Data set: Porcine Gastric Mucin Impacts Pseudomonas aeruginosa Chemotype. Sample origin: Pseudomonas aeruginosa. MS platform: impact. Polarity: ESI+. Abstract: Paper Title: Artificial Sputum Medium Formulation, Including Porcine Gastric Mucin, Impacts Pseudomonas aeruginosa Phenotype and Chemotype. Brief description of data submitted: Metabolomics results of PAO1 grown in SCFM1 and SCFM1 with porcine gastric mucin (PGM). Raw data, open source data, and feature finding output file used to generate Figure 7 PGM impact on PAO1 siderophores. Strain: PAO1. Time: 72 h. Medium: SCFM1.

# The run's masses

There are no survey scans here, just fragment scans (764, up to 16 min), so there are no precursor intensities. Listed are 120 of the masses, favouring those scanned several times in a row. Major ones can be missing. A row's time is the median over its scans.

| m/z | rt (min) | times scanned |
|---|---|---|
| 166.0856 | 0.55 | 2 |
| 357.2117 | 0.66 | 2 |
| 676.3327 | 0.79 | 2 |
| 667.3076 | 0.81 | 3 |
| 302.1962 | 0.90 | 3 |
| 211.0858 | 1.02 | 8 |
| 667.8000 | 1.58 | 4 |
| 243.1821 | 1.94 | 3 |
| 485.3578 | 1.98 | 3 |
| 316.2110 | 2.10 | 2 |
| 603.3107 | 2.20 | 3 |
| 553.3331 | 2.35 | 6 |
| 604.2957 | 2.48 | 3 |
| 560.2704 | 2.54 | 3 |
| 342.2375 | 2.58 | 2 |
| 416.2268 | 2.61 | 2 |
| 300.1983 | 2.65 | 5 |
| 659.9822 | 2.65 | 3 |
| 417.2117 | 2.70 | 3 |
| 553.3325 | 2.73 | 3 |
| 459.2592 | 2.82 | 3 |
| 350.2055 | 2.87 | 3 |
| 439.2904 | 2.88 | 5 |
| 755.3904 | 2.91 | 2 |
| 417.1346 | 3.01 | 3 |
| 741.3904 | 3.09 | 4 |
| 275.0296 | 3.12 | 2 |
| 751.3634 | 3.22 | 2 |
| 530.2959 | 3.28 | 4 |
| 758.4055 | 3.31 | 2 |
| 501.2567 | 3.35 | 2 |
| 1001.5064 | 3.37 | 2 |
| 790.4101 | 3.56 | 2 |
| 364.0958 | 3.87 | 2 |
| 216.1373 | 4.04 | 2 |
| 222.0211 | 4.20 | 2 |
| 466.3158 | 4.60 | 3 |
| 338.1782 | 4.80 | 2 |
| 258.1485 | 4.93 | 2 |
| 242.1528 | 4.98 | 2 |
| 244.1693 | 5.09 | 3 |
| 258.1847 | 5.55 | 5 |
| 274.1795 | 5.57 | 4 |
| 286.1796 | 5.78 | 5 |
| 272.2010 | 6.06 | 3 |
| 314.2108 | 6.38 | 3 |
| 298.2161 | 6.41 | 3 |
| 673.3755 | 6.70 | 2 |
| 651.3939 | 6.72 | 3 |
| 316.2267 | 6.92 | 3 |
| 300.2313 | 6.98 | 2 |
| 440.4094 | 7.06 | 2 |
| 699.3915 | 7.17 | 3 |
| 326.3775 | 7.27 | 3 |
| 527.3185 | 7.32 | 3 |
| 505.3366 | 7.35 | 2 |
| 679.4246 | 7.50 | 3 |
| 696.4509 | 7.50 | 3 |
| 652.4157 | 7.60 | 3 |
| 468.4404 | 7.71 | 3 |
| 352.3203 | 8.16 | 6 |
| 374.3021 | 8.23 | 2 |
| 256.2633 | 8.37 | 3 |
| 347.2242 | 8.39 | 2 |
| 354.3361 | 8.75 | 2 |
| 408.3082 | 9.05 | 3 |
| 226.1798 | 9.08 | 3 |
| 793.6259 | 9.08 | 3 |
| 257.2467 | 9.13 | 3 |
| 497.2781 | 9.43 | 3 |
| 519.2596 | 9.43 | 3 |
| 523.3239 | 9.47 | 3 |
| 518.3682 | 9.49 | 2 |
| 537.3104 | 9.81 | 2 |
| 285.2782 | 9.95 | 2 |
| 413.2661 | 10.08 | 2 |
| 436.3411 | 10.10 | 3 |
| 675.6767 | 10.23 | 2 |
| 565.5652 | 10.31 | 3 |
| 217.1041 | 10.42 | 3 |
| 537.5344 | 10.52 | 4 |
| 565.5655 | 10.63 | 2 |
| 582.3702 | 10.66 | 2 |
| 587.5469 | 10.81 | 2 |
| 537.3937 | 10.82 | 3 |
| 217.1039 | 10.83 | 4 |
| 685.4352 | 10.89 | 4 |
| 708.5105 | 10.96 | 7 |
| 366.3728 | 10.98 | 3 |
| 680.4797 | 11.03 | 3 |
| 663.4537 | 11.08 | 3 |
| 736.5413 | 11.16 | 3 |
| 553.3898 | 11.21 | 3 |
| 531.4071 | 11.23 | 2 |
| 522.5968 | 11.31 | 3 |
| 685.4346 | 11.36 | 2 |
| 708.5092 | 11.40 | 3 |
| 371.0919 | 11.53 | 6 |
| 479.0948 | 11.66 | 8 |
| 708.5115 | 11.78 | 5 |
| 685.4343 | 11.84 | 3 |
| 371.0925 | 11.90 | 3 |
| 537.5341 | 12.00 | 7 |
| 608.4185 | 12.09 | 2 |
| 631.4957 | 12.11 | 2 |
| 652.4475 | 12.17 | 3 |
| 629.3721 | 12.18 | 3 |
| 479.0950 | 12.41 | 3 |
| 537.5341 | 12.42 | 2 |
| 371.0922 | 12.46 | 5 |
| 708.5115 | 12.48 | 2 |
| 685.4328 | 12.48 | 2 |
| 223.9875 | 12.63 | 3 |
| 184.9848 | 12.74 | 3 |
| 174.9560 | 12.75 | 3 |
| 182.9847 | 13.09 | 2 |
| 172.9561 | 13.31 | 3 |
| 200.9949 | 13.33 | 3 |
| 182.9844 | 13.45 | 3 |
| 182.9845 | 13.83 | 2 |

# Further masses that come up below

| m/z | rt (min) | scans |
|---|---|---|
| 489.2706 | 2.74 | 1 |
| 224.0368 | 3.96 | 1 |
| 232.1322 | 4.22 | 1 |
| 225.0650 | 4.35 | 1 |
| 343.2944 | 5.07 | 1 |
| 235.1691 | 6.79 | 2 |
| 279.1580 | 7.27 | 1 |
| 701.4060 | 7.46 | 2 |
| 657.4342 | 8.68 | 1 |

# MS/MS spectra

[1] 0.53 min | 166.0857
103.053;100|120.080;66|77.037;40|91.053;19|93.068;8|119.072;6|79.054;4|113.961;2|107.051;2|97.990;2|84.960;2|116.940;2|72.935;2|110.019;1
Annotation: Neutral formula C9H11NO2 ([M+H]+); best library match Phenylalanine, SMILES C(N)(Cc1ccccc1)C(=O)O. Regioisomers cannot be ruled out by MS2.
Fragment ions: 79.054 = C6H7+ loss of C3H5NO2; 91.053 = C7H7+ benzyl/tropylium; 103.053 = C8H7+ loss of CH5NO2; 120.080 = C8H10N+ phenylalanine immonium

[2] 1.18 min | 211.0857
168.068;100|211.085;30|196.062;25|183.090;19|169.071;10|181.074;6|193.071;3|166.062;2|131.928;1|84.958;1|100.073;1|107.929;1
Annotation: Pyocyanin, C13H10N2O, [M+H]+, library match (level 2). SMILES Cn1c2cccc(=O)c-2nc2ccccc21.
Fragment ions: 168.068 = C11H8N2+•; 183.090 = C12H11N2+ loss of CO; 196.062 = C12H8N2O+•; 211.085 = C13H11N2O+ (precursor)

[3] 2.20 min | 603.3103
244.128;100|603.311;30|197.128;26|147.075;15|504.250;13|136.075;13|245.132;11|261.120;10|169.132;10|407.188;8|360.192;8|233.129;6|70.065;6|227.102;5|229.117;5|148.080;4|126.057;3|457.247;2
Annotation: [M+H]+ of C29H42N6O8; probably CC(C)C(N)C(=O)N1CCCC1C(=O)NC(Cc1ccc(O)cc1)C(=O)N1CCCC1C(=O)NC(CCC(N)=O)C(=O)O or a near isomer.
Fragment ions: 70.065 = C4H8N+; 136.075 = C8H10NO+; 147.075 = C5H11N2O3+; 169.132 = C9H17N2O+; 197.128 = C10H17N2O2+; 229.117 = C10H17N2O4+; 233.129 = C13H17N2O2+; 244.128 = C10H18N3O4+; 407.188 = C14H27N6O8+ loss of C15H16; 504.250 = C27H32N6O4+•; 603.311 = C29H43N6O8+ (precursor)

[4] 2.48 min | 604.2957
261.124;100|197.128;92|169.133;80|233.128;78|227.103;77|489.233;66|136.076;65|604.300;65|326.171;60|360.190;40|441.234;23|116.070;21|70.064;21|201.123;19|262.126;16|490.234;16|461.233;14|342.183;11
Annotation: [M+H]+ of C29H41N5O9; probably beta-casochemotide-1, CC(C)C(NC(=O)C1CCCN1C(=O)C(N)Cc1ccc(O)cc1)C(=O)NC(CCC(=O)O)C(=O)N1CCCC1C(=O)O or a near isomer. Likely class: Polypeptides.
Fragment ions: 70.064 = C4H8N+; 116.070 = C5H10NO2+; 136.076 = C8H10NO+; 169.133 = C9H17N2O+; 197.128 = C10H17N2O2+; 201.123 = C9H17N2O3+; 227.103 = C10H15N2O4+; 233.128 = C13H17N2O2+; 261.124 = C14H17N2O3+; 342.183 = C21H26O4+•; 360.190 = C19H26N3O4+; 461.233 = C20H35N3O9+•; 489.233 = C24H33N4O7+ loss of C5H9NO2; 604.300 = C29H42N5O9+ (precursor)

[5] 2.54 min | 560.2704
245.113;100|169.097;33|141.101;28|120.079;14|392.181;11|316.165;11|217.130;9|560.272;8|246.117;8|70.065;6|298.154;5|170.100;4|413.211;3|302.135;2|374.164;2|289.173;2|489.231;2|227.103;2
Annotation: [M+H]+ of C27H37N5O8; probably CC(N)C(=O)N1CCCC1C(=O)NC(Cc1ccccc1)C(=O)N1CCCC1C(=O)NC(CCC(=O)O)C(=O)O or a near isomer.
Fragment ions: 70.065 = C4H8N+; 120.079 = C8H10N+; 141.101 = C7H13N2O+; 169.097 = C8H13N2O2+; 245.113 = C10H17N2O5+; 298.154 = C17H20N3O2+; 316.165 = C17H22N3O3+; 392.181 = C19H26N3O6+ loss of C8H12N2O2; 560.272 = C27H38N5O8+ (precursor)

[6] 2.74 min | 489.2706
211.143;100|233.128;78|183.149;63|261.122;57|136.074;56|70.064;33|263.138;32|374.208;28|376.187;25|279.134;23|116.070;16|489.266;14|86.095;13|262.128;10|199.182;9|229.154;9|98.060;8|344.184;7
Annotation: [M+H]+ of C25H36N4O6; a weak lead is CC(C)CC(N)C(=O)N1CCCC1C(=O)NC(Cc1ccc(O)cc1)C(=O)N1CCCC1C(=O)O or something close to it.
Fragment ions: 98.060 = C5H8NO+; 116.070 = C5H10NO2+; 136.074 = C8H10NO+; 183.149 = C10H19N2O+; 211.143 = C11H19N2O2+; 229.154 = C11H21N2O3+; 233.128 = C13H17N2O2+; 261.122 = C14H17N2O3+; 263.138 = C14H19N2O3+; 279.134 = C14H19N2O4+; 344.184 = C20H26NO4+ loss of C5H11N3O2; 489.266 = C25H37N4O6+ (precursor)
Possible structures for C25H36N4O6 [M+H]+ (probability): CC(C)CC(N)C(=O)N1CCCC1C(=O)NC(Cc1ccc(O)cc1)C(=O)N1CCCC1C(=O)O 34%; CCC(C)C(N)C(=O)N1CCCC1C(=O)NC(Cc1ccc(O)cc1)C(=O)N1CCCC1C(=O)O (in silico) 6%; other 60%

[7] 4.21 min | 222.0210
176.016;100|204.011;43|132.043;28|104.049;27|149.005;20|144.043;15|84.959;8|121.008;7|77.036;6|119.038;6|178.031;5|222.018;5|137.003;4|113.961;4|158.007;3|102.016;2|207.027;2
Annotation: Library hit: Aeruginoic acid; C10H7NO3S; [M+H]+; O=C(O)c1csc(-c2ccccc2O)n1.
Fragment ions: 104.049 = C7H6N+ loss of C3H2O3S; 132.043 = C8H6NO+ loss of C2H2O2S; 149.005 = C8H5OS+ loss of C2H3NO2; 176.016 = C9H6NOS+ loss of CH2O2; 204.011 = C10H6NO2S+ loss of H2O

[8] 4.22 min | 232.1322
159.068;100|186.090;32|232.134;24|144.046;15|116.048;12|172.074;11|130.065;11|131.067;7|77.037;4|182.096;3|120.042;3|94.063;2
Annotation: [M+H]+ of C14H17NO2; best candidate, uncertain: 1-hydroxy-2-pentylquinolin-4-one, CCCCCc1cc(=O)c2ccccc2n1O.
Fragment ions: 116.048 = C8H6N+ loss of C6H12O2; 130.065 = C9H8N+ loss of C5H10O2; 159.068 = C10H9NO+•; 186.090 = C12H12NO+ loss of C2H6O; 232.134 = C14H18NO2+ (precursor)
Possible structures for C14H17NO2 [M+H]+ (probability): 1-hydroxy-2-pentylquinolin-4-one, CCCCCc1cc(=O)c2ccccc2n1O 55%; other 45%

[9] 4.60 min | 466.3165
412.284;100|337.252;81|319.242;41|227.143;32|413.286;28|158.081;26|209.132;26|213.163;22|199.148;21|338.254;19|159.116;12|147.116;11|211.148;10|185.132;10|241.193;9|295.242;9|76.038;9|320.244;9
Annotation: Level 2: glycocholic acid | C26H43NO6 | [M+H]+ | CC(CCC(=O)NCC(=O)O)C1CCC2C3C(O)CC4CC(O)CCC4(C)C3CC(O)C12C A positional isomer or stereoisomer could give the same spectrum.
Fragment ions: 76.038 = C2H6NO2+; 147.116 = C11H15+; 158.081 = C7H12NO3+; 159.116 = C12H15+; 185.132 = C14H17+; 199.148 = C15H19+; 209.132 = C16H17+; 211.148 = C16H19+; 213.163 = C16H21+; 227.143 = C16H19O+; 241.193 = C18H25+; 319.242 = C24H31+; 337.252 = C24H33O+; 412.284 = C26H38NO3+ loss of 3 H2O

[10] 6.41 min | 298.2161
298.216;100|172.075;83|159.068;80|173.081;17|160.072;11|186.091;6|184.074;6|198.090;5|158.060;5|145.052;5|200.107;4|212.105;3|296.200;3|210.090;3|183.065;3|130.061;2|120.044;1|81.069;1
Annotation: [M+H]+ of C20H27NO; a weak lead is CCCCCCCCC=CCc1cc(=O)c2ccccc2[nH]1 or something close to it.
Fragment ions: 158.060 = C10H8NO+ loss of C10H20; 159.068 = C10H9NO+•; 172.075 = C11H10NO+ loss of C9H18; 186.091 = C12H12NO+ loss of C8H16; 198.090 = C13H12NO+ loss of C7H16; 200.107 = C13H14NO+ loss of C7H14; 298.216 = C20H28NO+ (precursor)

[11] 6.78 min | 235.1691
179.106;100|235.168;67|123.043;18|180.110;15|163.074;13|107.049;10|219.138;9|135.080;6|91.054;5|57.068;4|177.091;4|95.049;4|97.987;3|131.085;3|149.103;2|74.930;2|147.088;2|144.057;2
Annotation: Likely 3,5-Ditert-butyl-4-hydroxybenzaldehyde, CC(C)(C)c1cc(C=O)cc(C(C)(C)C)c1O (C15H22O2, [M+H]+).
Fragment ions: 91.054 = C7H7+ benzyl/tropylium; 107.049 = C7H7O+ loss of C8H16O; 123.043 = C7H7O2+ loss of C8H16; 135.080 = C9H11O+ loss of C6H12O; 163.074 = C10H11O2+ loss of C5H12; 179.106 = C11H15O2+ loss of C4H8; 219.138 = C14H19O2+ loss of CH4; 235.168 = C15H23O2+ (precursor)
Possible structures for C15H22O2 [M+H]+ (probability): 3,5-Ditert-butyl-4-hydroxybenzaldehyde, CC(C)(C)c1cc(C=O)cc(C(C)(C)C)c1O 87%; 3,5-Di-tert-butylsalicylaldehyde, CC(C)(C)c1cc(C=O)c(O)c(C(C)(C)C)c1 5%; other 8%

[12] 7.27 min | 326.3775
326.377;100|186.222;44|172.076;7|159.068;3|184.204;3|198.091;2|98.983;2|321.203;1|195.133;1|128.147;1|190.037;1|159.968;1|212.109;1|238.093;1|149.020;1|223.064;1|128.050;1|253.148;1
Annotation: [M]+ of C22H48N: Didecyl-dimethylammonium, CCCCCCCCCC[N+](C)(C)CCCCCCCCCC, or an isomer much like it.
Fragment ions: 186.222 = C12H28N+ loss of C10H20; 326.377 = C22H48N+ (precursor)

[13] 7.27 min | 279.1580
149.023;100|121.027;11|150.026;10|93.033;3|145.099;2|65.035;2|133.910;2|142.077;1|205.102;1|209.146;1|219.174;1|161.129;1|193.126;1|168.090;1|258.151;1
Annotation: [M+H]+ of C16H22O4; a weak lead is Dibutyl phthalate, CCCCOC(=O)c1ccccc1C(=O)OCCCC or something close to it.
Fragment ions: 121.027 = C7H5O2+ loss of C9H18O2; 149.023 = C8H5O3+ loss of C8H18O

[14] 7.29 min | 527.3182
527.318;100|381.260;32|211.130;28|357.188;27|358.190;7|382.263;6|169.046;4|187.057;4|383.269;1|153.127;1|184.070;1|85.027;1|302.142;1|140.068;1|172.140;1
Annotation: [M+Na]+ of C26H48O9; probably Rha-C10-C10, CCCCCCCC(CC(=O)O)OC(=O)CC(CCCCCCC)OC1OC(C)C(O)C(O)C1O or a near isomer.
Fragment ions: 169.046 = C6H10NaO4+; 187.057 = C6H12NaO5+; 211.130 = C10H20NaO3+; 381.260 = C20H38NaO5+ loss of C6H10O4; 527.318 = C26H48NaO9+ (precursor)

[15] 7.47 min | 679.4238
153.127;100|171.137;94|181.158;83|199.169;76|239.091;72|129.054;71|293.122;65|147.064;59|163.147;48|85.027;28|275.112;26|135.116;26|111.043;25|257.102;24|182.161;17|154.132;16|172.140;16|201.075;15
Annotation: [M+H]+ of C34H62O13; a weak lead is CCCCCCCCCC(CC(=O)OC(CCCCCCC)CC(=O)O)OC1OC(C)C(O)C(O)C1OC1OC(C)C(O)C(O)C1O or something close to it.
Fragment ions: 111.043 = C6H7O2+; 129.054 = C6H9O3+; 135.116 = C10H15+; 147.064 = C6H11O4+; 153.127 = C10H17O+; 163.147 = C12H19+; 171.137 = C10H19O2+; 181.158 = C12H21O+; 199.169 = C12H23O2+; 201.075 = C9H13O5+; 239.091 = C12H15O5+; 257.102 = C12H17O6+; 275.112 = C12H19O7+; 293.122 = C12H21O8+
Possible structures for C34H62O13 [M+H]+ (probability): CCCCCCCCCC(CC(=O)OC(CCCCCCC)CC(=O)O)OC1OC(C)C(O)C(O)C1OC1OC(C)C(O)C(O)C1O 18%; CCCCCCCCCC(CC(=O)O)OC(=O)CC(CCCCCCC)OC1OC(C)C(O)C(O)C1OC1OC(C)C(O)C(O)C1O 14%; other 68%

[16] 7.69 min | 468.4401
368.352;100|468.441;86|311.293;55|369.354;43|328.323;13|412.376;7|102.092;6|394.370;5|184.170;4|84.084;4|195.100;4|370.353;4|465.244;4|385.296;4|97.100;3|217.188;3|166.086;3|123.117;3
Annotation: [M+H]+ of C29H57NO3; a weak lead is CCCCCCCCCCCCCCCCCC(=O)OCCN1C(C)(C)CC(O)CC1(C)C or something close to it. A better scan would help confirm this.
Fragment ions: 311.293 = C20H39O2+ loss of C9H19NO; 368.352 = C23H46NO2+ loss of C6H12O; 412.376 = C25H50NO3+ loss of C4H8; 468.441 = C29H58NO3+ (precursor)

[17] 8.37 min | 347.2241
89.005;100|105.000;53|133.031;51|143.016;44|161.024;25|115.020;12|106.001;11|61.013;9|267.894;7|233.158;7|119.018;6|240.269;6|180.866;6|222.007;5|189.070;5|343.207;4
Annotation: [M+H]+ of C18H34O4S; a weak lead is 3-(3-dodecoxy-3-oxopropyl)sulfanylpropanoic acid, CCCCCCCCCCCCOC(=O)CCSCCC(=O)O or something close to it.
Fragment ions: 89.005 = C3H5OS+; 105.000 = C3H5O2S+; 115.020 = C5H7OS+; 133.031 = C5H9O2S+; 143.016 = C6H7O2S+

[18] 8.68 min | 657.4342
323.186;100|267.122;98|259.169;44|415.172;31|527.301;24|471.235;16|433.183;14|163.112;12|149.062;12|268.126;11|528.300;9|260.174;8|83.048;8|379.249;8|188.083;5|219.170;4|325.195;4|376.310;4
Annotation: [M+H]+ of C39H60O8; best candidate, uncertain: CC(C)(C)c1cc(CCC(=O)OCC(CO)(CO)COC(=O)CCc2cc(C(C)(C)C)c(O)c(C(C)(C)C)c2)cc(C(C)(C)C)c1O.
Fragment ions: 163.112 = C11H15O+; 259.169 = C17H23O2+; 267.122 = C14H19O5+; 323.186 = C18H27O5+; 325.195 = C25H25+; 379.249 = C22H35O5+; 415.172 = C23H27O7+; 433.183 = C23H29O8+; 471.235 = C27H35O7+ loss of C12H26O; 527.301 = C31H43O7+ loss of C8H18O
Possible structures for C39H60O8 [M+H]+ (probability): CC(C)(C)c1cc(CCC(=O)OCC(CO)(CO)COC(=O)CCc2cc(C(C)(C)C)c(O)c(C(C)(C)C)c2)cc(C(C)(C)C)c1O 61%; CC(C)(C)c1cc(CCC(=O)OCC(C)(COC(=O)CCc2cc(C(C)(C)C)c(O)c(C(C)(C)C)c2)C(O)O)cc(C(C)(C)C)c1O 7%; other 32%

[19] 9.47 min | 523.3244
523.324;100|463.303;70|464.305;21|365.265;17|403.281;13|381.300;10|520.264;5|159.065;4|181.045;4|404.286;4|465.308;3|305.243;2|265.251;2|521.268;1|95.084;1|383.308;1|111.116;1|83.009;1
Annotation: [M+Na]+ of C27H48O8; a weak lead is 2,3-diacetyloxypropyl 12-acetyloxyoctadecanoate, CCCCCCC(CCCCCCCCCCC(=O)OCC(COC(C)=O)OC(C)=O)OC(C)=O or something close to it.
Fragment ions: 159.065 = C7H11O4+; 181.045 = C7H10NaO4+; 365.265 = C20H38NaO4+ loss of C7H10O4; 381.300 = C23H41O4+ loss of C4H7NaO4; 463.303 = C25H44NaO6+ loss of C2H4O2; 523.324 = C27H48NaO8+ (precursor)
Possible structures for C27H48O8 [M+Na]+ (probability): 2,3-diacetyloxypropyl 12-acetyloxyoctadecanoate, CCCCCCC(CCCCCCCCCCC(=O)OCC(COC(C)=O)OC(C)=O)OC(C)=O 37%; 1,3-diacetyloxypropan-2-yl 12-acetyloxyoctadecanoate, CCCCCCC(CCCCCCCCCCC(=O)OC(COC(C)=O)COC(C)=O)OC(C)=O 7%; CCCCCCCC(CCCCCCCCCC(=O)OCC(COC(C)=O)OC(C)=O)OC(C)=O 6%; 2,3-diacetyloxypropyl 3-acetyloxyoctadecanoate, CCCCCCCCCCCCCCCC(CC(=O)OCC(COC(C)=O)OC(C)=O)OC(C)=O 3%; other 47%

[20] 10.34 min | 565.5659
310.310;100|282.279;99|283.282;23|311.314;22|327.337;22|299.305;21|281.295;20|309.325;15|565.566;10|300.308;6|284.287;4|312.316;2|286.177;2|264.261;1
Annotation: [M+H]+ of C36H72N2O2; probably N-[2-(hexadecanoylamino)ethyl]octadecanamide, CCCCCCCCCCCCCCCCCC(=O)NCCNC(=O)CCCCCCCCCCCCCCC or a near isomer. Likely class: Fatty Acyls.
Fragment ions: 281.295 = C18H37N2+; 282.279 = C18H36NO+; 299.305 = C18H39N2O+; 309.325 = C20H41N2+; 310.310 = C20H40NO+; 327.337 = C20H43N2O+; 565.566 = C36H73N2O2+ (precursor)

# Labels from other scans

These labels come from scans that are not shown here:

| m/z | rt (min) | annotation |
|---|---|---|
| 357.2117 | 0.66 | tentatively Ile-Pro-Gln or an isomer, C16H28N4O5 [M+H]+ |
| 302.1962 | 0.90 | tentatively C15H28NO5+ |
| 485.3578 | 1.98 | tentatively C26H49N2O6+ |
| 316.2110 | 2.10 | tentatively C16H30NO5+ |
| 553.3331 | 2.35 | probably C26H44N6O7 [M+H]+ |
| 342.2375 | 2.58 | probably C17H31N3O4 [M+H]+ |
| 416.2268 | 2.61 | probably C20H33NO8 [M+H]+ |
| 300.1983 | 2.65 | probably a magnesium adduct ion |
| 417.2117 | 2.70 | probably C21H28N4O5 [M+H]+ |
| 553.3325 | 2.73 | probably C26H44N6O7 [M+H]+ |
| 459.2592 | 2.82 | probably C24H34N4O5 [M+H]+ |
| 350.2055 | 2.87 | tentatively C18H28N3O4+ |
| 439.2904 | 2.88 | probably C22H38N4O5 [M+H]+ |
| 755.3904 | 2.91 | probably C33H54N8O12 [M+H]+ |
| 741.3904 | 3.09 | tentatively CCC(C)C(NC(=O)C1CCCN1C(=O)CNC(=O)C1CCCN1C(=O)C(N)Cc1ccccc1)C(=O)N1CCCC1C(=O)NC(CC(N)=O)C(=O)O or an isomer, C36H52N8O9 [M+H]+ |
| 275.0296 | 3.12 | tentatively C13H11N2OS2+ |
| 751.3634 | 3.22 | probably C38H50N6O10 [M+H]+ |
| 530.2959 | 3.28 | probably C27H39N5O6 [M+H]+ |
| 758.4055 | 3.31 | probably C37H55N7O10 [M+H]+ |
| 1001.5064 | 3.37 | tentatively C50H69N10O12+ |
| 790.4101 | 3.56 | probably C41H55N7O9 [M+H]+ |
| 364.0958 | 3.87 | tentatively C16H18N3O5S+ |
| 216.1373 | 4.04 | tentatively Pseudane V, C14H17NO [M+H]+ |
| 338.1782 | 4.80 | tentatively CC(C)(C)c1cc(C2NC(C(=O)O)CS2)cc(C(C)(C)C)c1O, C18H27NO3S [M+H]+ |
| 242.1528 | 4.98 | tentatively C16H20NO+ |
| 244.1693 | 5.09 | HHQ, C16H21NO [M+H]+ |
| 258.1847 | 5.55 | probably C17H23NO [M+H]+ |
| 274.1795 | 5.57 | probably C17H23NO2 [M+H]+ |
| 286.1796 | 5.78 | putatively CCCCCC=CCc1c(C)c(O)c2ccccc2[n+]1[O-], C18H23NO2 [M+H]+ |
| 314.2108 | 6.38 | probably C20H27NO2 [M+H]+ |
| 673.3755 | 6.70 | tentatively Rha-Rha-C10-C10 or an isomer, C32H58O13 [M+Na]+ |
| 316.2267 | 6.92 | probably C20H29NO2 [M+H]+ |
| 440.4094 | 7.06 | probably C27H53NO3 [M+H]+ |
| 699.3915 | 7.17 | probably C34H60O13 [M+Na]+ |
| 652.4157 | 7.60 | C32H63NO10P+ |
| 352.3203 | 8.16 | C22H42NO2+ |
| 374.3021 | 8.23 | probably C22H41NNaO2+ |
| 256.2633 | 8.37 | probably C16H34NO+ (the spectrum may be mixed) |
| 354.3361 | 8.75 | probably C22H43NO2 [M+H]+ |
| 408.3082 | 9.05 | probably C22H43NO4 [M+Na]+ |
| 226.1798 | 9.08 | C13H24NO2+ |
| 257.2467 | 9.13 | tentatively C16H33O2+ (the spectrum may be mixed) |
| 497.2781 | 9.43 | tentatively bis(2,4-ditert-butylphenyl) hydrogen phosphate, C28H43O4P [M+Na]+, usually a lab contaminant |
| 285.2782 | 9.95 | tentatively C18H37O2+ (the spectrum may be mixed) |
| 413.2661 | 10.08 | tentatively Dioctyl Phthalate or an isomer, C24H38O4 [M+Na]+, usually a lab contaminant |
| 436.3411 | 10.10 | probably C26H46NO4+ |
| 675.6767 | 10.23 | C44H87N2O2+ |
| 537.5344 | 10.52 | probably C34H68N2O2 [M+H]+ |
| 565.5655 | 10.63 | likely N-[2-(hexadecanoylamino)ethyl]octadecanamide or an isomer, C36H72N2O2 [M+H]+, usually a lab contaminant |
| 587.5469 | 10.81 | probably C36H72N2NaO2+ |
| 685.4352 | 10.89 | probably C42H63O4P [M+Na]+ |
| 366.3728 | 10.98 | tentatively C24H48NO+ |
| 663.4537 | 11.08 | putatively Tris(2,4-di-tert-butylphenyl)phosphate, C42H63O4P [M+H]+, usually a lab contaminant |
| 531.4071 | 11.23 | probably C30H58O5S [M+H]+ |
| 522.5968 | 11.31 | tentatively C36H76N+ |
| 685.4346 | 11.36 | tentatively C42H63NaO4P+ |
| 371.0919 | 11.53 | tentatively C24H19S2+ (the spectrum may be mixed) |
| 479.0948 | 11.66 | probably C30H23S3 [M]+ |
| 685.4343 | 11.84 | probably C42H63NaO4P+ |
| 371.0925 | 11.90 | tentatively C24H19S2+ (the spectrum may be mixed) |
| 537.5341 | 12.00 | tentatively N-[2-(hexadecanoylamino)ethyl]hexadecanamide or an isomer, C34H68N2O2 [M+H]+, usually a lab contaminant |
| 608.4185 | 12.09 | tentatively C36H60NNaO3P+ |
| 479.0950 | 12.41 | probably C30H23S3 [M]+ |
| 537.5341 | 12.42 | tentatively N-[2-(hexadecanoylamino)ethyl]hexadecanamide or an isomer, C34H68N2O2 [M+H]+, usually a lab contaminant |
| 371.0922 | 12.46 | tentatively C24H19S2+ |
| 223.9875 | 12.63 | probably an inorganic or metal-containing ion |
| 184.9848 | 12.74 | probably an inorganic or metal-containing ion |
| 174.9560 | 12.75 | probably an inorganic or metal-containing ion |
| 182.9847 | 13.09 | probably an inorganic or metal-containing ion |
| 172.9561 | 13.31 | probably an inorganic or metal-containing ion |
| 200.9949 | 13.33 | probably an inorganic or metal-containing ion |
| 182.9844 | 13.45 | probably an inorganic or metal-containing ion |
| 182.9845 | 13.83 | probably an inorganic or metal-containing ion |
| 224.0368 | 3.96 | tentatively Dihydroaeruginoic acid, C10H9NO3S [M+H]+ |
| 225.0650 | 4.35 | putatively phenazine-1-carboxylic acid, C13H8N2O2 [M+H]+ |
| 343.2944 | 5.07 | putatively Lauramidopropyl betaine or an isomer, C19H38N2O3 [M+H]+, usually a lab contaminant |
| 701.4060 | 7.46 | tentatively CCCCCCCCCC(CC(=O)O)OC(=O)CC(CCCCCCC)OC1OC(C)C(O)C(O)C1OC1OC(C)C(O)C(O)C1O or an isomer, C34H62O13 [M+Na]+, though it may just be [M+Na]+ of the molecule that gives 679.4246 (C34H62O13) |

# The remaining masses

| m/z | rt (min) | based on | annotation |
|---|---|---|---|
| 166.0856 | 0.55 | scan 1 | putatively Phenylalanine, C9H11NO2 [M+H]+ |
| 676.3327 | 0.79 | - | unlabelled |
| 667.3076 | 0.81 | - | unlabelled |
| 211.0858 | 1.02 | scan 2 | putatively Pyocyanin, C13H10N2O [M+H]+ |
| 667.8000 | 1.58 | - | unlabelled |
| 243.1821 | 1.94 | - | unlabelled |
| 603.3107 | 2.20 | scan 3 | likely CC(C)C(N)C(=O)N1CCCC1C(=O)NC(Cc1ccc(O)cc1)C(=O)N1CCCC1C(=O)NC(CCC(N)=O)C(=O)O or an isomer, C29H42N6O8 [M+H]+ |
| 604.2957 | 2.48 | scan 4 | likely beta-casochemotide-1 or an isomer, C29H41N5O9 [M+H]+ |
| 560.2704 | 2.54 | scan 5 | likely CC(N)C(=O)N1CCCC1C(=O)NC(Cc1ccccc1)C(=O)N1CCCC1C(=O)NC(CCC(=O)O)C(=O)O or an isomer, C27H37N5O8 [M+H]+ |
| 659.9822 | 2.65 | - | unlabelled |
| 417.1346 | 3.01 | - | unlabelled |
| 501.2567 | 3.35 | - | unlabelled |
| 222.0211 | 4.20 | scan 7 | putatively Aeruginoic acid, C10H7NO3S [M+H]+ |
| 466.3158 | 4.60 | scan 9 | putatively glycocholic acid, C26H43NO6 [M+H]+ |
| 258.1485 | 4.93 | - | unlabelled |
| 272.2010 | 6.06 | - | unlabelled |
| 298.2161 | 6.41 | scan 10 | tentatively CCCCCCCCC=CCc1cc(=O)c2ccccc2[nH]1 or an isomer, C20H27NO [M+H]+ |
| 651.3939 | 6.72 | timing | probably [M+H]+ of the molecule that gives 673.3755 (tentatively Rha-Rha-C10-C10 or an isomer) |
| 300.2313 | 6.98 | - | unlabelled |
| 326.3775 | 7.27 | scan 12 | Didecyl-dimethylammonium or an isomer, C22H48N [M]+, usually a lab contaminant |
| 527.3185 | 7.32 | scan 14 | likely Rha-C10-C10 or an isomer, C26H48O9 [M+Na]+ |
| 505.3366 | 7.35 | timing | probably [M+H]+ of the molecule that gives 527.3185 (likely Rha-C10-C10 or an isomer) |
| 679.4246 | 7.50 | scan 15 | tentatively CCCCCCCCCC(CC(=O)OC(CCCCCCC)CC(=O)O)OC1OC(C)C(O)C(O)C1OC1OC(C)C(O)C(O)C1O or an isomer, C34H62O13 [M+H]+ |
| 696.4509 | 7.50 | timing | probably [M+NH4]+ of the molecule that gives 679.4246 (C34H62O13) |
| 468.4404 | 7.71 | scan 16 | tentatively CCCCCCCCCCCCCCCCCC(=O)OCCN1C(C)(C)CC(O)CC1(C)C or an isomer, C29H57NO3 [M+H]+, usually a lab contaminant |
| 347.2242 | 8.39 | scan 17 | tentatively 3-(3-dodecoxy-3-oxopropyl)sulfanylpropanoic acid or an isomer, C18H34O4S [M+H]+, usually a lab contaminant |
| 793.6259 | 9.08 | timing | probably [2M+Na]+ of the molecule that gives 408.3082 (C22H43NO4) |
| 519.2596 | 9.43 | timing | probably [M+2Na-H]+ of the molecule that gives 497.2781 (C28H43O4P), usually a lab contaminant |
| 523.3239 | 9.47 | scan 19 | tentatively 2,3-diacetyloxypropyl 12-acetyloxyoctadecanoate or an isomer, C27H48O8 [M+Na]+ |
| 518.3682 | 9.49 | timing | probably [M+NH4]+ of the molecule that gives 523.3239 (C27H48O8) |
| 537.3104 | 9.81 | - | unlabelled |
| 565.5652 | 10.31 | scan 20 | likely N-[2-(hexadecanoylamino)ethyl]octadecanamide or an isomer, C36H72N2O2 [M+H]+, usually a lab contaminant |
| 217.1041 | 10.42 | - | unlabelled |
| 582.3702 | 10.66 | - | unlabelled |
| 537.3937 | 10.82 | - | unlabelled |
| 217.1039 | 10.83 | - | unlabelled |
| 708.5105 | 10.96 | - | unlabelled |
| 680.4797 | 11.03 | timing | probably [M+NH4]+ of the molecule that gives 663.4537 (putatively Tris(2,4-di-tert-butylphenyl)phosphate), usually a lab contaminant |
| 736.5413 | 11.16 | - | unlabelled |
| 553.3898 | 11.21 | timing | probably [M+Na]+ of the molecule that gives 531.4071 (C30H58O5S) |
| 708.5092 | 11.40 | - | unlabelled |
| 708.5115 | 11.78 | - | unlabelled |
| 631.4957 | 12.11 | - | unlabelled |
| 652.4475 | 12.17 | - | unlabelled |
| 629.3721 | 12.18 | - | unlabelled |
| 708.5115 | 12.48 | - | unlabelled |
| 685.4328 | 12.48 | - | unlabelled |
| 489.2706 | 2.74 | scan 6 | tentatively CC(C)CC(N)C(=O)N1CCCC1C(=O)NC(Cc1ccc(O)cc1)C(=O)N1CCCC1C(=O)O or an isomer, C25H36N4O6 [M+H]+ |
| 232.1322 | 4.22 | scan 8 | tentatively 1-hydroxy-2-pentylquinolin-4-one, C14H17NO2 [M+H]+ |
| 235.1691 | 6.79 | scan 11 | likely 3,5-Ditert-butyl-4-hydroxybenzaldehyde, C15H22O2 [M+H]+, usually a lab contaminant |
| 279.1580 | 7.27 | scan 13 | tentatively Dibutyl phthalate or an isomer, C16H22O4 [M+H]+, usually a lab contaminant |
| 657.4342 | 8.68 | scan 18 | tentatively CC(C)(C)c1cc(CCC(=O)OCC(CO)(CO)COC(=O)CCc2cc(C(C)(C)C)c(O)c(C(C)(C)C)c2)cc(C(C)(C)C)c1O, C39H60O8 [M+H]+, usually a lab contaminant |

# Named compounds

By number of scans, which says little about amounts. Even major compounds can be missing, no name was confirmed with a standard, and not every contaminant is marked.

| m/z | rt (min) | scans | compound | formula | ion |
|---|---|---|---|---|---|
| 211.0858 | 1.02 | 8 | putatively Pyocyanin | C13H10N2O | [M+H]+ |
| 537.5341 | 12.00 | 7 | tentatively N-[2-(hexadecanoylamino)ethyl]hexadecanamide or an isomer, usually a lab contaminant | C34H68N2O2 | [M+H]+ |
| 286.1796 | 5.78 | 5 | putatively CCCCCC=CCc1c(C)c(O)c2ccccc2[n+]1[O-] | C18H23NO2 | [M+H]+ |
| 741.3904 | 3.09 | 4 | tentatively CCC(C)C(NC(=O)C1CCCN1C(=O)CNC(=O)C1CCCN1C(=O)C(N)Cc1ccccc1)C(=O)N1CCCC1C(=O)NC(CC(N)=O)C(=O)O or an isomer | C36H52N8O9 | [M+H]+ |
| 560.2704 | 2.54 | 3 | likely CC(N)C(=O)N1CCCC1C(=O)NC(Cc1ccccc1)C(=O)N1CCCC1C(=O)NC(CCC(=O)O)C(=O)O or an isomer | C27H37N5O8 | [M+H]+ |
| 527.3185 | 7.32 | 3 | likely Rha-C10-C10 or an isomer | C26H48O9 | [M+Na]+ |
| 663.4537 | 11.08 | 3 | putatively Tris(2,4-di-tert-butylphenyl)phosphate, usually a lab contaminant | C42H63O4P | [M+H]+ |
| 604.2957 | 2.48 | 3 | likely beta-casochemotide-1 or an isomer | C29H41N5O9 | [M+H]+ |
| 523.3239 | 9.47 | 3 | tentatively 2,3-diacetyloxypropyl 12-acetyloxyoctadecanoate or an isomer | C27H48O8 | [M+Na]+ |
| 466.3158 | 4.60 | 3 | putatively glycocholic acid | C26H43NO6 | [M+H]+ |
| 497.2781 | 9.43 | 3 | tentatively bis(2,4-ditert-butylphenyl) hydrogen phosphate, usually a lab contaminant | C28H43O4P | [M+Na]+ |
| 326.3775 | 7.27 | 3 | Didecyl-dimethylammonium or an isomer, usually a lab contaminant | C22H48N | [M]+ |
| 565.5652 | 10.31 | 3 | likely N-[2-(hexadecanoylamino)ethyl]octadecanamide or an isomer, usually a lab contaminant | C36H72N2O2 | [M+H]+ |
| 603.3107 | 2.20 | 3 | likely CC(C)C(N)C(=O)N1CCCC1C(=O)NC(Cc1ccc(O)cc1)C(=O)N1CCCC1C(=O)NC(CCC(N)=O)C(=O)O or an isomer | C29H42N6O8 | [M+H]+ |
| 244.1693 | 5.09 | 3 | HHQ | C16H21NO | [M+H]+ |
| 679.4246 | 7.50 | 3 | tentatively CCCCCCCCCC(CC(=O)OC(CCCCCCC)CC(=O)O)OC1OC(C)C(O)C(O)C1OC1OC(C)C(O)C(O)C1O or an isomer | C34H62O13 | [M+H]+ |
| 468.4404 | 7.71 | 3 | tentatively CCCCCCCCCCCCCCCCCC(=O)OCCN1C(C)(C)CC(O)CC1(C)C or an isomer, usually a lab contaminant | C29H57NO3 | [M+H]+ |
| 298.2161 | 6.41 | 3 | tentatively CCCCCCCCC=CCc1cc(=O)c2ccccc2[nH]1 or an isomer | C20H27NO | [M+H]+ |
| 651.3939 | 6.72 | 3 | tentatively Rha-Rha-C10-C10 or an isomer | C32H58O13 | probably [M+H]+ |
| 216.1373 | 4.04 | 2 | tentatively Pseudane V | C14H17NO | [M+H]+ |
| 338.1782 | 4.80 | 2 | tentatively CC(C)(C)c1cc(C2NC(C(=O)O)CS2)cc(C(C)(C)C)c1O | C18H27NO3S | [M+H]+ |
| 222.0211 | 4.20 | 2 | putatively Aeruginoic acid | C10H7NO3S | [M+H]+ |
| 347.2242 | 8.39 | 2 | tentatively 3-(3-dodecoxy-3-oxopropyl)sulfanylpropanoic acid or an isomer, usually a lab contaminant | C18H34O4S | [M+H]+ |
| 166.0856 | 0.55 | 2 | putatively Phenylalanine | C9H11NO2 | [M+H]+ |
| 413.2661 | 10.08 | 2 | tentatively Dioctyl Phthalate or an isomer, usually a lab contaminant | C24H38O4 | [M+Na]+ |
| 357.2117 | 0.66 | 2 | tentatively Ile-Pro-Gln or an isomer | C16H28N4O5 | [M+H]+ |
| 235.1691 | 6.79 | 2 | likely 3,5-Ditert-butyl-4-hydroxybenzaldehyde, usually a lab contaminant | C15H22O2 | [M+H]+ |
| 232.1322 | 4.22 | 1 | tentatively 1-hydroxy-2-pentylquinolin-4-one | C14H17NO2 | [M+H]+ |
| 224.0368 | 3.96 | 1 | tentatively Dihydroaeruginoic acid | C10H9NO3S | [M+H]+ |
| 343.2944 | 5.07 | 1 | putatively Lauramidopropyl betaine or an isomer, usually a lab contaminant | C19H38N2O3 | [M+H]+ |
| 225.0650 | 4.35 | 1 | putatively phenazine-1-carboxylic acid | C13H8N2O2 | [M+H]+ |
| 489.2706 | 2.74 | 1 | tentatively CC(C)CC(N)C(=O)N1CCCC1C(=O)NC(Cc1ccc(O)cc1)C(=O)N1CCCC1C(=O)O or an isomer | C25H36N4O6 | [M+H]+ |
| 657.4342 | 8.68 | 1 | tentatively CC(C)(C)c1cc(CCC(=O)OCC(CO)(CO)COC(=O)CCc2cc(C(C)(C)C)c(O)c(C(C)(C)C)c2)cc(C(C)(C)C)c1O, usually a lab contaminant | C39H60O8 | [M+H]+ |
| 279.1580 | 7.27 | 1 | tentatively Dibutyl phthalate or an isomer, usually a lab contaminant | C16H22O4 | [M+H]+ |